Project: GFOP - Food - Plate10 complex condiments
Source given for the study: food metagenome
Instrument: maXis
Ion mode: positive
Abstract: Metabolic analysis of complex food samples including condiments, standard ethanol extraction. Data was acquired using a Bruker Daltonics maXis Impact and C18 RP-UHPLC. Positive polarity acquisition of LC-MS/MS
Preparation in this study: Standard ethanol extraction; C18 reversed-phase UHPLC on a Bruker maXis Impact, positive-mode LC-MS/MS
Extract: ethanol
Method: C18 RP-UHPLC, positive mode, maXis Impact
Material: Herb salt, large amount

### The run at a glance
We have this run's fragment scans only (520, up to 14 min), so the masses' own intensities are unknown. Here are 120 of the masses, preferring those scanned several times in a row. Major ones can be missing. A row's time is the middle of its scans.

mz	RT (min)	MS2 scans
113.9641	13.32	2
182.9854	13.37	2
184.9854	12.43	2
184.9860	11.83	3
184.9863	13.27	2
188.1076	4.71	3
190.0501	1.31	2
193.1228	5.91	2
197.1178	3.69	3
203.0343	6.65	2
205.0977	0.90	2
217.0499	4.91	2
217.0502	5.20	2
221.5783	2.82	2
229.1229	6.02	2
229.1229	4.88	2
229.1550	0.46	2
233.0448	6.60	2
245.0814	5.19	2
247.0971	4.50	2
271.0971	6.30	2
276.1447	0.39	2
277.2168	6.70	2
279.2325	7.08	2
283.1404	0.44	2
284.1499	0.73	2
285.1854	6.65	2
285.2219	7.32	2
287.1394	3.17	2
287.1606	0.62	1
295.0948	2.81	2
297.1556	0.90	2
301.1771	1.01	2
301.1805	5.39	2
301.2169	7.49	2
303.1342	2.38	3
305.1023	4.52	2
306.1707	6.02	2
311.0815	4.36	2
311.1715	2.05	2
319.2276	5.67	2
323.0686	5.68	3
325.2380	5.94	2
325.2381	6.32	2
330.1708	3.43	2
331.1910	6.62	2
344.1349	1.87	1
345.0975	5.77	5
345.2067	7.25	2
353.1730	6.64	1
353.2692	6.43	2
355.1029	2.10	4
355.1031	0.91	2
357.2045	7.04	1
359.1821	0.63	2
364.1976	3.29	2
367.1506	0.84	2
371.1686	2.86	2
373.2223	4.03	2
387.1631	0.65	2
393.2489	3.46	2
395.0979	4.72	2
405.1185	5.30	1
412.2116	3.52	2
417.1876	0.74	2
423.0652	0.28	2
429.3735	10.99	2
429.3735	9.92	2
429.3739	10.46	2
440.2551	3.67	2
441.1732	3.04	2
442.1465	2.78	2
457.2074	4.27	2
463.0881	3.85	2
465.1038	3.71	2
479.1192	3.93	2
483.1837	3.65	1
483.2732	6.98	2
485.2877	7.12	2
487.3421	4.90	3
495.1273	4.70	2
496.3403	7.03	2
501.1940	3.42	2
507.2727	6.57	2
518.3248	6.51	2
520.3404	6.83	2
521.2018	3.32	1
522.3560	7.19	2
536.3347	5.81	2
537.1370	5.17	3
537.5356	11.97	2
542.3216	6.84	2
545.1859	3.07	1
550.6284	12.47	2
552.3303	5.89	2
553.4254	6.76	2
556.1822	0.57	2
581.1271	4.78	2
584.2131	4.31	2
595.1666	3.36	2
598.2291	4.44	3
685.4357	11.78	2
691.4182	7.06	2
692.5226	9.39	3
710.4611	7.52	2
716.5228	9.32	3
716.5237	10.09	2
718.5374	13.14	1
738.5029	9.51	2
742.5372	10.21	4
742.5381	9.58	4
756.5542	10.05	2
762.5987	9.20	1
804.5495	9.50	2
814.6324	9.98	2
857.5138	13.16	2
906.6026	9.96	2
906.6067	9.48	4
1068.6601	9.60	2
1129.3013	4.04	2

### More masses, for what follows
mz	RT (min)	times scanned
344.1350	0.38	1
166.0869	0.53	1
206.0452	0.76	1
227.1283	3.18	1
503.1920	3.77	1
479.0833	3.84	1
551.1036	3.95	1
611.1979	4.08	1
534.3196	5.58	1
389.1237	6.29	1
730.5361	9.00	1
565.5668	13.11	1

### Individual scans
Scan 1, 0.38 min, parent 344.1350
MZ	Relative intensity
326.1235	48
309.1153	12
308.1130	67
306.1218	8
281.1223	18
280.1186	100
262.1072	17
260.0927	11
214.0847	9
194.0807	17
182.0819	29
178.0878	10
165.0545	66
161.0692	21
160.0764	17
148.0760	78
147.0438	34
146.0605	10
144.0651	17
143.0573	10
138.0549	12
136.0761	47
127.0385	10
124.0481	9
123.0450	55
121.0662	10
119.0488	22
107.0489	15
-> Likely N-Fructosyl tyrosine, O=C(O)C(Cc1ccc(O)cc1)NCC1(O)OC(CO)C(O)C1O or a close isomer (C15H21NO8, [M+H]+). Likely class: Carboxylic acids and derivatives.
Peaks:
- 107.0489 C7H7O+
- 119.0488 C8H7O+
- 123.0450 C7H7O2+
- 127.0385 C6H7O3+
- 136.0761 C8H10NO+
- 138.0549 C7H8NO2+
- 144.0651 C6H10NO3+
- 146.0605 C9H8NO+
- 147.0438 C9H7O2+
- 148.0760 C9H10NO+
- 160.0764 C10H10NO+
- 165.0545 C9H9O3+
- 178.0878 C10H12NO2+
- 182.0819 C9H12NO3+
- 260.0927 C14H14NO4+
- 262.1072 C14H16NO4+
- 280.1186 C14H18NO5+ loss of CH2O2 + H2O
- 308.1130 C15H18NO6+ loss of 2 H2O
- 326.1235 C15H20NO7+ loss of H2O
Candidates for C15H21NO8 [M+H]+, with the chance of each:
- N-(1-deoxy-fructopyranos-1-yl)-tyrosine betaine, O=C(O)C(Cc1ccc(O)cc1)NCC1(O)OCC(O)C(O)C1O (0.16)
- N-Fructosyl tyrosine, O=C(O)C(Cc1ccc(O)cc1)NCC1(O)OC(CO)C(O)C1O (0.16)
- O=C(O)C(Cc1ccc(O)cc1)NCC(=O)C(O)C(O)C(O)CO (0.04)
- none of these (0.64)

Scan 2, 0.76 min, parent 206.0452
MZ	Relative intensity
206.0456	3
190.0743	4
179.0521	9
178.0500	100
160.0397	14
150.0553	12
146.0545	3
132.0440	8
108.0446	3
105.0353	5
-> Tentatively xanthurenic acid, O=C(O)c1cc(O)c2cccc(O)c2n1 (C10H7NO4, [M+H]+). Likely class: Quinolines and derivatives.
Peaks:
- 132.0440 C8H6NO+ loss of C2H2O3
- 150.0553 C8H8NO2+ loss of C2O2
- 160.0397 C9H6NO2+ loss of CH2O2
- 178.0500 C9H8NO3+ loss of CO
- 206.0456 precursor
Candidates for C10H7NO4 [M+H]+, with the chance of each:
- xanthurenic acid, O=C(O)c1cc(O)c2cccc(O)c2n1 (0.66)
- 6-hydroxykynurenic acid, O=C(O)c1cc(=O)c2cc(O)ccc2[nH]1 (0.04)
- none of these (0.30)

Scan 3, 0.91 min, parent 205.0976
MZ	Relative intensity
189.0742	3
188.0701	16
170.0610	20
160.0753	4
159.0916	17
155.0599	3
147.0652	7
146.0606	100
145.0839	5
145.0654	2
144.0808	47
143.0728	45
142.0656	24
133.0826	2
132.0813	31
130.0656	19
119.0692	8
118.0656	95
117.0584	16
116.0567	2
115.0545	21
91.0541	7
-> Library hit: Tryptophan; C11H12N2O2; [M+H]+; NC(Cc1c[nH]c2ccccc12)C(=O)O. Class: Organoheterocyclic compounds > Indoles and derivatives.
Peaks:
- 91.0541 C7H7+
- 115.0545 C9H7+ loss of C2H6N2O2
- 117.0584 C8H7N+•
- 118.0656 C8H8N+ (*c1c[nH]c2ccccc12)
- 130.0656 C9H8N+ indolylmethyl (quinolinium)
- 132.0813 C9H10N+ (*Cc1c[nH]c2ccccc12)
- 142.0656 C10H8N+ loss of CH5NO2
- 143.0728 C10H9N+•
- 144.0808 C10H10N+ loss of CH3NO2
- 146.0606 C9H8NO+ loss of C2H5NO
- 159.0916 C10H11N2+ tryptophan immonium
- 170.0610 C11H8NO+ loss of H2O + NH3

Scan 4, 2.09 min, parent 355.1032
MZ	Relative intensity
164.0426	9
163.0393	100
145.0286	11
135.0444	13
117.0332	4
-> Neutral formula C16H18O9 ([M+H]+); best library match Chlorogenic Acid, SMILES O=C(C=Cc1ccc(O)c(O)c1)OC1CC(O)(C(=O)O)CC(O)C1O. The isomer Cryptochlorogenic acid (O=C(C=Cc1ccc(O)c(O)c1)OC1C(O)CC(O)(C(=O)O)CC1O) fits about as well. Compound class: Organic oxygen compounds / Organooxygen compounds.
Peaks:
- 117.0332 C8H5O+
- 135.0444 C8H7O2+
- 145.0286 C9H5O2+
- 163.0393 C9H7O3+

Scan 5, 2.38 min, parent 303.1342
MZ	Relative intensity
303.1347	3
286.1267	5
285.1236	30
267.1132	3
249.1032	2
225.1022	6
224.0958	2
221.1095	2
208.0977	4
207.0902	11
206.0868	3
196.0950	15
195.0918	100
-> Tentatively Aspergillspin B, OCC(O)C(O)CC(O)c1nccc2c1[nH]c1ccccc12 (C16H18N2O4, [M+H]+). Likely class: Harmala alkaloids.
Peaks:
- 195.0918 C13H11N2+
- 207.0902 C11H13NO3+•
- 208.0977 C11H14NO3+ loss of C5H5NO
- 225.1022 C14H13N2O+ loss of C2H6O3
- 285.1236 C16H17N2O3+ loss of H2O
- 303.1347 precursor
Candidates for C16H18N2O4 [M+H]+, with the chance of each:
- Aspergillspin B, OCC(O)C(O)CC(O)c1nccc2c1[nH]c1ccccc12 (0.63)
- none of these (0.37)

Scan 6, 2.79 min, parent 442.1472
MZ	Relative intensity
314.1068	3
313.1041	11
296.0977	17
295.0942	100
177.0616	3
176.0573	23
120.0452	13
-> [M+H]+ of folic acid (C19H19N7O6); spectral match. Nc1nc(=O)c2nc(CNc3ccc(C(=O)NC(CCC(=O)O)C(=O)O)cc3)cnc2[nH]1. (Carboxylic acids and derivatives).
Peaks:
- 120.0452 C7H6NO+
- 176.0573 C7H6N5O+ (*Cc1cnc2[nH]c(N)nc(=O)c2n1)
- 313.1041 C14H13N6O3+

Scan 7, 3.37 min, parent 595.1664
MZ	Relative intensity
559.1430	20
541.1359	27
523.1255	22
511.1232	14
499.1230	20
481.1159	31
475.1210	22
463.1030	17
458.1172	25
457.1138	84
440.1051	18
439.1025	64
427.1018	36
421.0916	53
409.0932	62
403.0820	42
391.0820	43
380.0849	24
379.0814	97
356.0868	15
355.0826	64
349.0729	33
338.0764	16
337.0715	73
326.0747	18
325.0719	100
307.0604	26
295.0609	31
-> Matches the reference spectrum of Vicenin 2. Formula C27H30O15, ion [M+H]+, structure O=c1cc(-c2ccc(O)cc2)oc2c(C3OC(CO)C(O)C(O)C3O)c(O)c(C3OC(CO)C(O)C(O)C3O)c(O)c12. Alternative with the same formula: 5,7-dihydroxy-3-(4-hydroxyphenyl)-6,8-bis[3,4,5-trihydroxy-6-(hydroxymethyl)oxan-2-yl]chromen-4-one (O=c1c(-c2ccc(O)cc2)coc2c(C3OC(CO)C(O)C(O)C3O)c(O)c(C3OC(CO)C(O)C(O)C3O)c(O)c12). (Phenylpropanoids and polyketides / Flavonoids).
Peaks:
- 295.0609 C17H11O5+
- 307.0604 C18H11O5+
- 325.0719 C18H13O6+
- 337.0715 C19H13O6+
- 355.0826 C19H15O7+
- 427.1018 C22H19O9+
- 457.1138 C23H21O10+
- 463.1030 C25H19O9+
- 481.1159 C25H21O10+
- 499.1230 C25H23O11+
- 511.1232 C26H23O11+
- 523.1255 C27H23O11+
- 541.1359 C27H25O12+ loss of 3 H2O

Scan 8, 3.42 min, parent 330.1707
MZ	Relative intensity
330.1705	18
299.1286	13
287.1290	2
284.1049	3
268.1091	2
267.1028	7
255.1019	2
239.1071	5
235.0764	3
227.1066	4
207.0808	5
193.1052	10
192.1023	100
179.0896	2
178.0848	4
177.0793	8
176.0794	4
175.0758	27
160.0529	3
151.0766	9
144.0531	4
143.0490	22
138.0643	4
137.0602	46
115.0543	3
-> Level 2: Reticuline | C19H23NO4 | [M+H]+ | COc1ccc(CC2c3cc(O)c(OC)cc3CCN2C)cc1O. Compound class: Isoquinolines and derivatives.
Peaks:
- 115.0543 C9H7+
- 137.0602 C8H9O2+ (*Cc1ccc(OC)c(O)c1)
- 143.0490 C10H7O+
- 151.0766 C9H11O2+
- 175.0758 C11H11O2+
- 192.1023 C11H14NO2+ (*C1c2cc(O)c(OC)cc2CCN1C)
- 227.1066 C15H15O2+
- 235.0764 C16H11O2+
- 239.1071 C16H15O2+ loss of C3H9NO2
- 255.1019 C16H15O3+ loss of C3H9NO
- 267.1028 C17H15O3+
- 287.1290 C17H19O4+ loss of C2H5N
- 299.1286 C18H19O4+ loss of CH5N
- 330.1705 precursor

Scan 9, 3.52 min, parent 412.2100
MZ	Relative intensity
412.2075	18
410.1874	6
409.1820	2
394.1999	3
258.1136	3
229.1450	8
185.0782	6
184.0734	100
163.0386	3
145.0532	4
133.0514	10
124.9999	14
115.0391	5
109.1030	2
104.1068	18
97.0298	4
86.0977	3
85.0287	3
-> Tentatively the lipid LPC 9:1;O (C17H34NO8P, [M+H]+).
Peaks:
- 104.1068 C5H14NO+
- 115.0391 C5H7O3+
- 124.9999 C2H6O4P+
- 184.0734 C5H15NO4P+
- 229.1450 C12H21O4+
- 412.2075 precursor

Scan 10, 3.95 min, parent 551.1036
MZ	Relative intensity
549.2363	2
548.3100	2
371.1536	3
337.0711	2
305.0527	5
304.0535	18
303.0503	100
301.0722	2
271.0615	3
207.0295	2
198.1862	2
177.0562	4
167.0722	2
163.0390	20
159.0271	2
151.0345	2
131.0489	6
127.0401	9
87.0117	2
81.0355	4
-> C24H22O15, [M+H]+: Quercetin 3-O-malonylglucoside or an isomer (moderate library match). O=C(O)CC(=O)OCC1OC(Oc2c(-c3ccc(O)c(O)c3)oc3cc(O)cc(O)c3c2=O)C(O)C(O)C1O. Class: Flavonoids.
Peaks:
- 127.0401 C6H7O3+
- 303.0503 C15H11O7+

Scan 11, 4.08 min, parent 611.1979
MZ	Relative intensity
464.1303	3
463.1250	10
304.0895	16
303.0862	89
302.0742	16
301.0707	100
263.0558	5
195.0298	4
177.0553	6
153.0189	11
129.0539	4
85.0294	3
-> [M+H]+ of C28H34O15. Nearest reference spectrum Hesperidin, COc1ccc(C2CC(=O)c3c(O)cc(OC4OC(COC5OC(C)C(O)C(O)C5O)C(O)C(O)C4O)cc3O2)cc1O; the fit is partial, so an isomer is as likely. Ambiguous: Neohesperidin (COc1ccc(C2CC(=O)c3c(O)cc(OC4OC(CO)C(O)C(O)C4OC4OC(C)C(O)C(O)C4O)cc3O2)cc1O) fits too. (Phenylpropanoids and polyketides / Flavonoids).
Peaks:
- 85.0294 C4H5O2+
- 153.0189 C7H5O4+
- 177.0553 C10H9O3+
- 195.0298 C9H7O5+
- 263.0558 C13H11O6+
- 301.0707 C16H13O6+
- 303.0862 C16H15O6+

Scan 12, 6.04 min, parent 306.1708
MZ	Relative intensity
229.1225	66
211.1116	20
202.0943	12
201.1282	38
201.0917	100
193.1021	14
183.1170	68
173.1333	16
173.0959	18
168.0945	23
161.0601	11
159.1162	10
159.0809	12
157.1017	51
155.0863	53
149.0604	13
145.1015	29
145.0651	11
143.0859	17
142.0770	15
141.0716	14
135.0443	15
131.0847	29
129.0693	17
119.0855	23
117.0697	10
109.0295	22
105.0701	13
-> (3,6,9-trimethylidene-2-oxo-3a,4,5,6a,7,8,9a,9b-octahydroazuleno[4,5-b]furan-8-yl) acetate, C17H20O4, [M+NH4]+, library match (level 2). SMILES C1C(OC(C)=O)C(=C)C2C1C(=C)CCC1C(=C)C(=O)OC12 Regioisomers cannot be ruled out by MS2. Class: Lipids and lipid-like molecules / Prenol lipids.
Peaks:
- 105.0701 C8H9+
- 109.0295 C6H5O2+
- 117.0697 C9H9+
- 119.0855 C9H11+
- 129.0693 C10H9+
- 135.0443 C8H7O2+
- 143.0859 C11H11+
- 145.0651 C10H9O+
- 145.1015 C11H13+
- 149.0604 C9H9O2+
- 155.0863 C12H11+
- 157.1017 C12H13+
- 159.0809 C11H11O+
- 161.0601 C10H9O2+
- 168.0945 C13H12+•
- 173.0959 C12H13O+
- 173.1333 C13H17+
- 183.1170 C14H15+
- 193.1021 C15H13+
- 201.0917 C13H13O2+
- 201.1282 C14H17O+
- 211.1116 C15H15O+
- 229.1225 C15H17O2+ (*C1CC2C(=C)CCC3C(=C)C(=O)OC3C2C1=C)

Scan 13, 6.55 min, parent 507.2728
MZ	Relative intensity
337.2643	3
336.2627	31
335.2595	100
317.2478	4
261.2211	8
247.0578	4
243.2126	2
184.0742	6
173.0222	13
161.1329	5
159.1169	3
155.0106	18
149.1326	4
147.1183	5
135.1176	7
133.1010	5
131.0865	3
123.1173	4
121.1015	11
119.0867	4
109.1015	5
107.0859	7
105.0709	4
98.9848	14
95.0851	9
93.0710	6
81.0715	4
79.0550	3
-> Likely the lipid LPG 18:3 (C24H43O9P, [M+H]+).
Peaks:
- 93.0710 C7H9+
- 95.0851 C7H11+
- 98.9848 H4O4P+
- 107.0859 C8H11+
- 109.1015 C8H13+
- 119.0867 C9H11+
- 121.1015 C9H13+
- 133.1010 C10H13+
- 135.1176 C10H15+
- 149.1326 C11H17+
- 155.0106 C3H8O5P+
- 161.1329 C12H17+
- 173.0222 C3H10O6P+
- 247.0578 C6H16O8P+
- 261.2211 C18H29O+
- 335.2595 C21H35O3+

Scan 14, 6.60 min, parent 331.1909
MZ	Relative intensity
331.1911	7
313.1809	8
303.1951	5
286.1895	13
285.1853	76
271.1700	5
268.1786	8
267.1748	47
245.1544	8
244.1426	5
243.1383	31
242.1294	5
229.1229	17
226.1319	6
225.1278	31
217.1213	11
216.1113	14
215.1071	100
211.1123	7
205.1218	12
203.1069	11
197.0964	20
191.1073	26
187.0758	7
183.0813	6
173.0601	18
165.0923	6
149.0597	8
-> [M+H]+, C20H26O4, CC(C)c1cc2c(c(O)c1O)C13CCCC(C)(C)C1CC2OC3=O, carnosol [level 2] Stereochemistry is not determined. Class: Lipids and lipid-like molecules / Prenol lipids.
Peaks:
- 149.0597 C9H9O2+
- 165.0923 C10H13O2+
- 173.0601 C11H9O2+
- 183.0813 C13H11O+
- 187.0758 C12H11O2+
- 191.1073 C12H15O2+
- 197.0964 C14H13O+
- 203.1069 C13H15O2+
- 211.1123 C15H15O+
- 215.1071 C14H15O2+
- 225.1278 C16H17O+
- 229.1229 C15H17O2+
- 243.1383 C16H19O2+ loss of C4H8O2
- 245.1544 C16H21O2+ loss of C4H6O2
- 267.1748 C19H23O+ loss of CH2O2 + H2O
- 271.1700 C18H23O2+ loss of C2H4O2
- 285.1853 C19H25O2+ loss of CH2O2
- 303.1951 C19H27O3+ loss of CO
- 313.1809 C20H25O3+ loss of H2O
- 331.1911 precursor

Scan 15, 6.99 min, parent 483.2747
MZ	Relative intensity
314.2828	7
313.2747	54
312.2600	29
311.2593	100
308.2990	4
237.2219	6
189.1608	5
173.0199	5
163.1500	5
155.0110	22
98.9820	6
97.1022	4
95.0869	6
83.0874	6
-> Tentatively the lipid LPG 16:1 (C22H43O9P, [M+H]+).
Peaks:
- 97.1022 C7H13+
- 155.0110 C3H8O5P+
- 237.2219 C16H29O+
- 311.2593 C19H35O3+
- 313.2747 C19H37O3+

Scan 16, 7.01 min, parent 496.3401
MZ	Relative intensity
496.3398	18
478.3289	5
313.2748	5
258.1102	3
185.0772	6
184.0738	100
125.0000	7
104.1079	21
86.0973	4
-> [M+H]+ of LPC 16:0, C24H50NO7P (rule-based lipid annotation).
Peaks:
- 104.1079 C5H14NO+
- 125.0000 C2H6O4P+
- 184.0738 C5H15NO4P+
- 313.2748 C19H37O3+
- 478.3289 C24H49NO6P+ loss of H2O
- 496.3398 precursor

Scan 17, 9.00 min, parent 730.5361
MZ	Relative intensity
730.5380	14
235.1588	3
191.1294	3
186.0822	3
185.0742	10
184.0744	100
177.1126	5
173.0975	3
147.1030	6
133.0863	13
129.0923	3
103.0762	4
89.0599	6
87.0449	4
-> Level 3: PC 32:2 | C40H76NO8P | [M+H]+.
Peaks:
- 103.0762 C5H11O2+
- 147.1030 C7H15O3+
- 184.0744 C5H15NO4P+
- 730.5380 precursor

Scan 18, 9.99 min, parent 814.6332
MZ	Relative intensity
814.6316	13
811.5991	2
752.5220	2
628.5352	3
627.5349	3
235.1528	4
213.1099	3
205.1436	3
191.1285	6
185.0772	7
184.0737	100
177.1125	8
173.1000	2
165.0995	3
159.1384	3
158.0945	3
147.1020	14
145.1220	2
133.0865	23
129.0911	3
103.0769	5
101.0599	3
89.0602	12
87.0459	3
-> [M+H]+ of PC 38:2, C46H88NO8P (rule-based lipid annotation).
Peaks:
- 147.1020 C7H15O3+
- 184.0737 C5H15NO4P+
- 191.1285 C9H19O4+
- 814.6316 precursor

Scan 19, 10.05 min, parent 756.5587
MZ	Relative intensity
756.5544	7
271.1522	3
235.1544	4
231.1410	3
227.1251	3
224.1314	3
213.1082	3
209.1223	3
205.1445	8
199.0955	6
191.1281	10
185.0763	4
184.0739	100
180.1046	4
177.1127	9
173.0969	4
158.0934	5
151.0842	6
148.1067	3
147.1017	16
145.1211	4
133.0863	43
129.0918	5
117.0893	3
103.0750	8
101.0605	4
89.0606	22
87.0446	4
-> Level 3: PC 34:3 | C42H78NO8P | [M+H]+. Sum composition; the individual chains are not resolved.
Peaks:
- 87.0446 C4H7O2+
- 101.0605 C5H9O2+
- 103.0750 C5H11O2+
- 129.0918 C7H13O2+
- 147.1017 C7H15O3+
- 173.0969 C12H13O+
- 184.0739 C5H15NO4P+
- 191.1281 C9H19O4+
- 205.1445 C10H21O4+
- 235.1544 C11H23O5+
- 756.5544 precursor

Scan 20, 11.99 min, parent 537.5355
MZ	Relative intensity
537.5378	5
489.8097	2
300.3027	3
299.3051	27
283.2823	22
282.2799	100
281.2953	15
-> Tentatively N-[2-(hexadecanoylamino)ethyl]hexadecanamide, CCCCCCCCCCCCCCCC(=O)NCCNC(=O)CCCCCCCCCCCCCCC or a related isomer (C34H68N2O2, [M+H]+). Likely class: Fatty Acyls.
Peaks:
- 281.2953 C18H37N2+
- 282.2799 C18H36NO+
- 537.5378 precursor

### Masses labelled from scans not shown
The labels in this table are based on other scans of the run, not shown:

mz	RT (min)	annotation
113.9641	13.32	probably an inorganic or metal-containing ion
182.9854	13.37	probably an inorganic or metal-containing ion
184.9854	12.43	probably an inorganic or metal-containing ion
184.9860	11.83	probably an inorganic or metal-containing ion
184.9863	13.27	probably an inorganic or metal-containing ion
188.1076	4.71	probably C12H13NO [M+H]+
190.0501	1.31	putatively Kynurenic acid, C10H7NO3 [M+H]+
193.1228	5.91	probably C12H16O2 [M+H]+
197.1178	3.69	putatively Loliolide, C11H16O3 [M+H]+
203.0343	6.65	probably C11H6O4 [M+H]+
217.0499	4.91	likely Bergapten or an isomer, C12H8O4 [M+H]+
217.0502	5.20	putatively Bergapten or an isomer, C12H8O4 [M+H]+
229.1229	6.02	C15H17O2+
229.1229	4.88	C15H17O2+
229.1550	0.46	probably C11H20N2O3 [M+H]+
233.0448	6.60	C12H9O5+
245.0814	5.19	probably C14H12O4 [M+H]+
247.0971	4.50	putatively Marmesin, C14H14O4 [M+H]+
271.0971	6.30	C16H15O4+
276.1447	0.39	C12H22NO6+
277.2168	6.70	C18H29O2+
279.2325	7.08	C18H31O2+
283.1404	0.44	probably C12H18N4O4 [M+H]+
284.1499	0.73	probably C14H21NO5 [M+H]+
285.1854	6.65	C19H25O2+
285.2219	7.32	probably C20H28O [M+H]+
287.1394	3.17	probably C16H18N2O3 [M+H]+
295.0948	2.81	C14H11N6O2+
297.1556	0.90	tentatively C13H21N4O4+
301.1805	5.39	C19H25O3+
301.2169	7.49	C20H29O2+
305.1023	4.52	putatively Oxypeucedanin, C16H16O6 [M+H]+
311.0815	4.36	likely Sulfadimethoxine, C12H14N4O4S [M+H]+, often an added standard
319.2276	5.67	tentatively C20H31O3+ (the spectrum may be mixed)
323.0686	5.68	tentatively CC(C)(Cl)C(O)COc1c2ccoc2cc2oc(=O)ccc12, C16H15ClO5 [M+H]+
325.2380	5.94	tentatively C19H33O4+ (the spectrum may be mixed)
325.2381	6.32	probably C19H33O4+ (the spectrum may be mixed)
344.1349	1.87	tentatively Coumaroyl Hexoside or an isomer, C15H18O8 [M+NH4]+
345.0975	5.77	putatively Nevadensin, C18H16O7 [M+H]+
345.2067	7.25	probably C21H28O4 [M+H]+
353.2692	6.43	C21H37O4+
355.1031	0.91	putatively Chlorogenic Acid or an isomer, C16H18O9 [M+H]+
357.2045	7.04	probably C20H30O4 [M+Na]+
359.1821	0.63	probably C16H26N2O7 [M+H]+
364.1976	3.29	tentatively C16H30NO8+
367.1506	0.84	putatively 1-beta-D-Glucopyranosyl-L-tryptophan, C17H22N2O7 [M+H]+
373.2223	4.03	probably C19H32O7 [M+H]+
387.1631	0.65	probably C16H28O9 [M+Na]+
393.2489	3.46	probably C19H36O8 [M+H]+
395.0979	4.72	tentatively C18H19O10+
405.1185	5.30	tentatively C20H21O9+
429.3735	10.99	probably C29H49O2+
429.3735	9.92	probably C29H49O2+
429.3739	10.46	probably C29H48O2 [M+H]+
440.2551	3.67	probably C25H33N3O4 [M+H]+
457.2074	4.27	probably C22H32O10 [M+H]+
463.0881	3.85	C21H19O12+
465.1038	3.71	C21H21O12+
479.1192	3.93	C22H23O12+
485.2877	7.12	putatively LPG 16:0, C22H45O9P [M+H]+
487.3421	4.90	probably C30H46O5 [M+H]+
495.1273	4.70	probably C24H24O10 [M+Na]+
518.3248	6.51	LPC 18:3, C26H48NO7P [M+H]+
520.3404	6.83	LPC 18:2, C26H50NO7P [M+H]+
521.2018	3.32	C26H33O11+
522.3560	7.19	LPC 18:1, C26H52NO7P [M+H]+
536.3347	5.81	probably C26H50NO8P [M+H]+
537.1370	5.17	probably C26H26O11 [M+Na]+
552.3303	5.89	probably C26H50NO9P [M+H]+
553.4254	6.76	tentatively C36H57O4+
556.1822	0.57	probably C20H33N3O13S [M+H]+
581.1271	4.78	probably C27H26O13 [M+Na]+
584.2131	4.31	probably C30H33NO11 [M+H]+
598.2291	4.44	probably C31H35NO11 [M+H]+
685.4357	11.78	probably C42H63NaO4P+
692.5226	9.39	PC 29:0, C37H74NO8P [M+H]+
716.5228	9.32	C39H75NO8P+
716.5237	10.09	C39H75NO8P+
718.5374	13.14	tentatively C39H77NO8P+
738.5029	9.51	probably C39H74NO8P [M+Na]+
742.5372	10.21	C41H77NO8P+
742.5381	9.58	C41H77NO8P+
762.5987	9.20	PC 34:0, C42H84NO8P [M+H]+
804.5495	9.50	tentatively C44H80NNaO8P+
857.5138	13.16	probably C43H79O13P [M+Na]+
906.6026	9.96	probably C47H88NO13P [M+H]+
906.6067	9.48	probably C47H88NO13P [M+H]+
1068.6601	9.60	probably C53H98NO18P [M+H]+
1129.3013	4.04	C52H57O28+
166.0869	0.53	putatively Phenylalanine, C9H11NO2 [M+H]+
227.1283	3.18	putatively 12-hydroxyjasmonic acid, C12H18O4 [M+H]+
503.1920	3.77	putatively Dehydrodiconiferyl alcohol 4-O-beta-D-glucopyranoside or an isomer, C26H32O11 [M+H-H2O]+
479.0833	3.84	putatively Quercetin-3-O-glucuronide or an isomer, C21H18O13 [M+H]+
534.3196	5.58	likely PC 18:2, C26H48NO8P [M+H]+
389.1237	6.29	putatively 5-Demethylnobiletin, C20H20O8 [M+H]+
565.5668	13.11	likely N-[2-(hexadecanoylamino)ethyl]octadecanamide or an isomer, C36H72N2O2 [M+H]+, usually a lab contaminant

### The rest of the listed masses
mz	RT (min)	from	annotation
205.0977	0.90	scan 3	putatively Tryptophan, C11H12N2O2 [M+H]+
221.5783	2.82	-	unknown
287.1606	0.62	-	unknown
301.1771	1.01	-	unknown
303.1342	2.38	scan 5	tentatively Aspergillspin B, C16H18N2O4 [M+H]+
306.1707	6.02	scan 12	putatively (3,6,9-trimethylidene-2-oxo-3a,4,5,6a,7,8,9a,9b-octahydroazuleno[4,5-b]furan-8-yl) acetate, C17H20O4 [M+NH4]+
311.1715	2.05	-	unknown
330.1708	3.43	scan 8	putatively Reticuline, C19H23NO4 [M+H]+
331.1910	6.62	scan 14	putatively carnosol, C20H26O4 [M+H]+
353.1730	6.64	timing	probably [M+Na]+ of the molecule that gives 331.1910 (putatively carnosol)
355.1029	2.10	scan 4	putatively Chlorogenic Acid or an isomer, C16H18O9 [M+H]+
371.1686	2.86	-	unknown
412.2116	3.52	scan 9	tentatively LPC 9:1;O, C17H34NO8P [M+H]+
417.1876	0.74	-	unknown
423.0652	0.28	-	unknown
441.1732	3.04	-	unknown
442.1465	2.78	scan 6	putatively folic acid, C19H19N7O6 [M+H]+
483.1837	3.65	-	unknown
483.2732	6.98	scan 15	tentatively LPG 16:1, C22H43O9P [M+H]+
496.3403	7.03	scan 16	LPC 16:0, C24H50NO7P [M+H]+
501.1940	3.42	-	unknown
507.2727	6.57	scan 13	likely LPG 18:3, C24H43O9P [M+H]+
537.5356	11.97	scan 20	tentatively N-[2-(hexadecanoylamino)ethyl]hexadecanamide or an isomer, C34H68N2O2 [M+H]+, usually a lab contaminant
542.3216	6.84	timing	probably [M+Na]+ of the molecule that gives 520.3404 (LPC 18:2)
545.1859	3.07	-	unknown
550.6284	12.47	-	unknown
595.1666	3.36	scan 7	putatively Vicenin 2 or an isomer, C27H30O15 [M+H]+
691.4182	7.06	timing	probably [2M+Na]+ of the molecule that gives 357.2045 (C20H30O4)
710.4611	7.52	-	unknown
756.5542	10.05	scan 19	PC 34:3, C42H78NO8P [M+H]+
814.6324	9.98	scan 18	PC 38:2, C46H88NO8P [M+H]+
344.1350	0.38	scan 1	likely N-Fructosyl tyrosine or an isomer, C15H21NO8 [M+H]+
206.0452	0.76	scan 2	tentatively xanthurenic acid, C10H7NO4 [M+H]+
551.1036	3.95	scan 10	tentatively Quercetin 3-O-malonylglucoside or an isomer, C24H22O15 [M+H]+
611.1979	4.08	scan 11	tentatively Hesperidin or an isomer, C28H34O15 [M+H]+
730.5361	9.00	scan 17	PC 32:2, C40H76NO8P [M+H]+

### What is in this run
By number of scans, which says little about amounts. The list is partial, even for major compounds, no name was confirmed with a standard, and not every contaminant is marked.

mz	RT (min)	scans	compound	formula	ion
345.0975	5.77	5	putatively Nevadensin	C18H16O7	[M+H]+
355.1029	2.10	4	putatively Chlorogenic Acid or an isomer	C16H18O9	[M+H]+
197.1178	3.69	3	putatively Loliolide	C11H16O3	[M+H]+
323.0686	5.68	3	tentatively CC(C)(Cl)C(O)COc1c2ccoc2cc2oc(=O)ccc12	C16H15ClO5	[M+H]+
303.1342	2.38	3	tentatively Aspergillspin B	C16H18N2O4	[M+H]+
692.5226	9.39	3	PC 29:0	C37H74NO8P	[M+H]+
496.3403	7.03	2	LPC 16:0	C24H50NO7P	[M+H]+
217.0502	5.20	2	putatively Bergapten or an isomer	C12H8O4	[M+H]+
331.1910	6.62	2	putatively carnosol	C20H26O4	[M+H]+
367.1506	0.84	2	putatively 1-beta-D-Glucopyranosyl-L-tryptophan	C17H22N2O7	[M+H]+
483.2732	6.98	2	tentatively LPG 16:1	C22H43O9P	[M+H]+
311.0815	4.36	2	likely Sulfadimethoxine, often an added standard	C12H14N4O4S	[M+H]+
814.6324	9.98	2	PC 38:2	C46H88NO8P	[M+H]+
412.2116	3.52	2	tentatively LPC 9:1;O	C17H34NO8P	[M+H]+
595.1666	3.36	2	putatively Vicenin 2 or an isomer	C27H30O15	[M+H]+
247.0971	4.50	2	putatively Marmesin	C14H14O4	[M+H]+
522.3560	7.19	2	LPC 18:1	C26H52NO7P	[M+H]+
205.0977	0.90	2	putatively Tryptophan	C11H12N2O2	[M+H]+
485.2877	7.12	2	putatively LPG 16:0	C22H45O9P	[M+H]+
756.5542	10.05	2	PC 34:3	C42H78NO8P	[M+H]+
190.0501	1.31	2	putatively Kynurenic acid	C10H7NO3	[M+H]+
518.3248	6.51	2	LPC 18:3	C26H48NO7P	[M+H]+
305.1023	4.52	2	putatively Oxypeucedanin	C16H16O6	[M+H]+
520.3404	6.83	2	LPC 18:2	C26H50NO7P	[M+H]+
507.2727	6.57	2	likely LPG 18:3	C24H43O9P	[M+H]+
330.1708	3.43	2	putatively Reticuline	C19H23NO4	[M+H]+
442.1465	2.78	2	putatively folic acid	C19H19N7O6	[M+H]+
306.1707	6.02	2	putatively (3,6,9-trimethylidene-2-oxo-3a,4,5,6a,7,8,9a,9b-octahydroazuleno[4,5-b]furan-8-yl) acetate	C17H20O4	[M+NH4]+
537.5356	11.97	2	tentatively N-[2-(hexadecanoylamino)ethyl]hexadecanamide or an isomer, usually a lab contaminant	C34H68N2O2	[M+H]+
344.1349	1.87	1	tentatively Coumaroyl Hexoside or an isomer	C15H18O8	[M+NH4]+
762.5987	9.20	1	PC 34:0	C42H84NO8P	[M+H]+
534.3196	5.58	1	likely PC 18:2	C26H48NO8P	[M+H]+
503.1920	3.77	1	putatively Dehydrodiconiferyl alcohol 4-O-beta-D-glucopyranoside or an isomer	C26H32O11	[M+H-H2O]+
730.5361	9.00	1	PC 32:2	C40H76NO8P	[M+H]+
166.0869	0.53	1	putatively Phenylalanine	C9H11NO2	[M+H]+
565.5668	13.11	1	likely N-[2-(hexadecanoylamino)ethyl]octadecanamide or an isomer, usually a lab contaminant	C36H72N2O2	[M+H]+
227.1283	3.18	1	putatively 12-hydroxyjasmonic acid	C12H18O4	[M+H]+
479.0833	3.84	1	putatively Quercetin-3-O-glucuronide or an isomer	C21H18O13	[M+H]+
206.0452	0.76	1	tentatively xanthurenic acid	C10H7NO4	[M+H]+
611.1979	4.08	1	tentatively Hesperidin or an isomer	C28H34O15	[M+H]+
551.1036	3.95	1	tentatively Quercetin 3-O-malonylglucoside or an isomer	C24H22O15	[M+H]+
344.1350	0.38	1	likely N-Fructosyl tyrosine or an isomer	C15H21NO8	[M+H]+
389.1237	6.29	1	putatively 5-Demethylnobiletin	C20H20O8	[M+H]+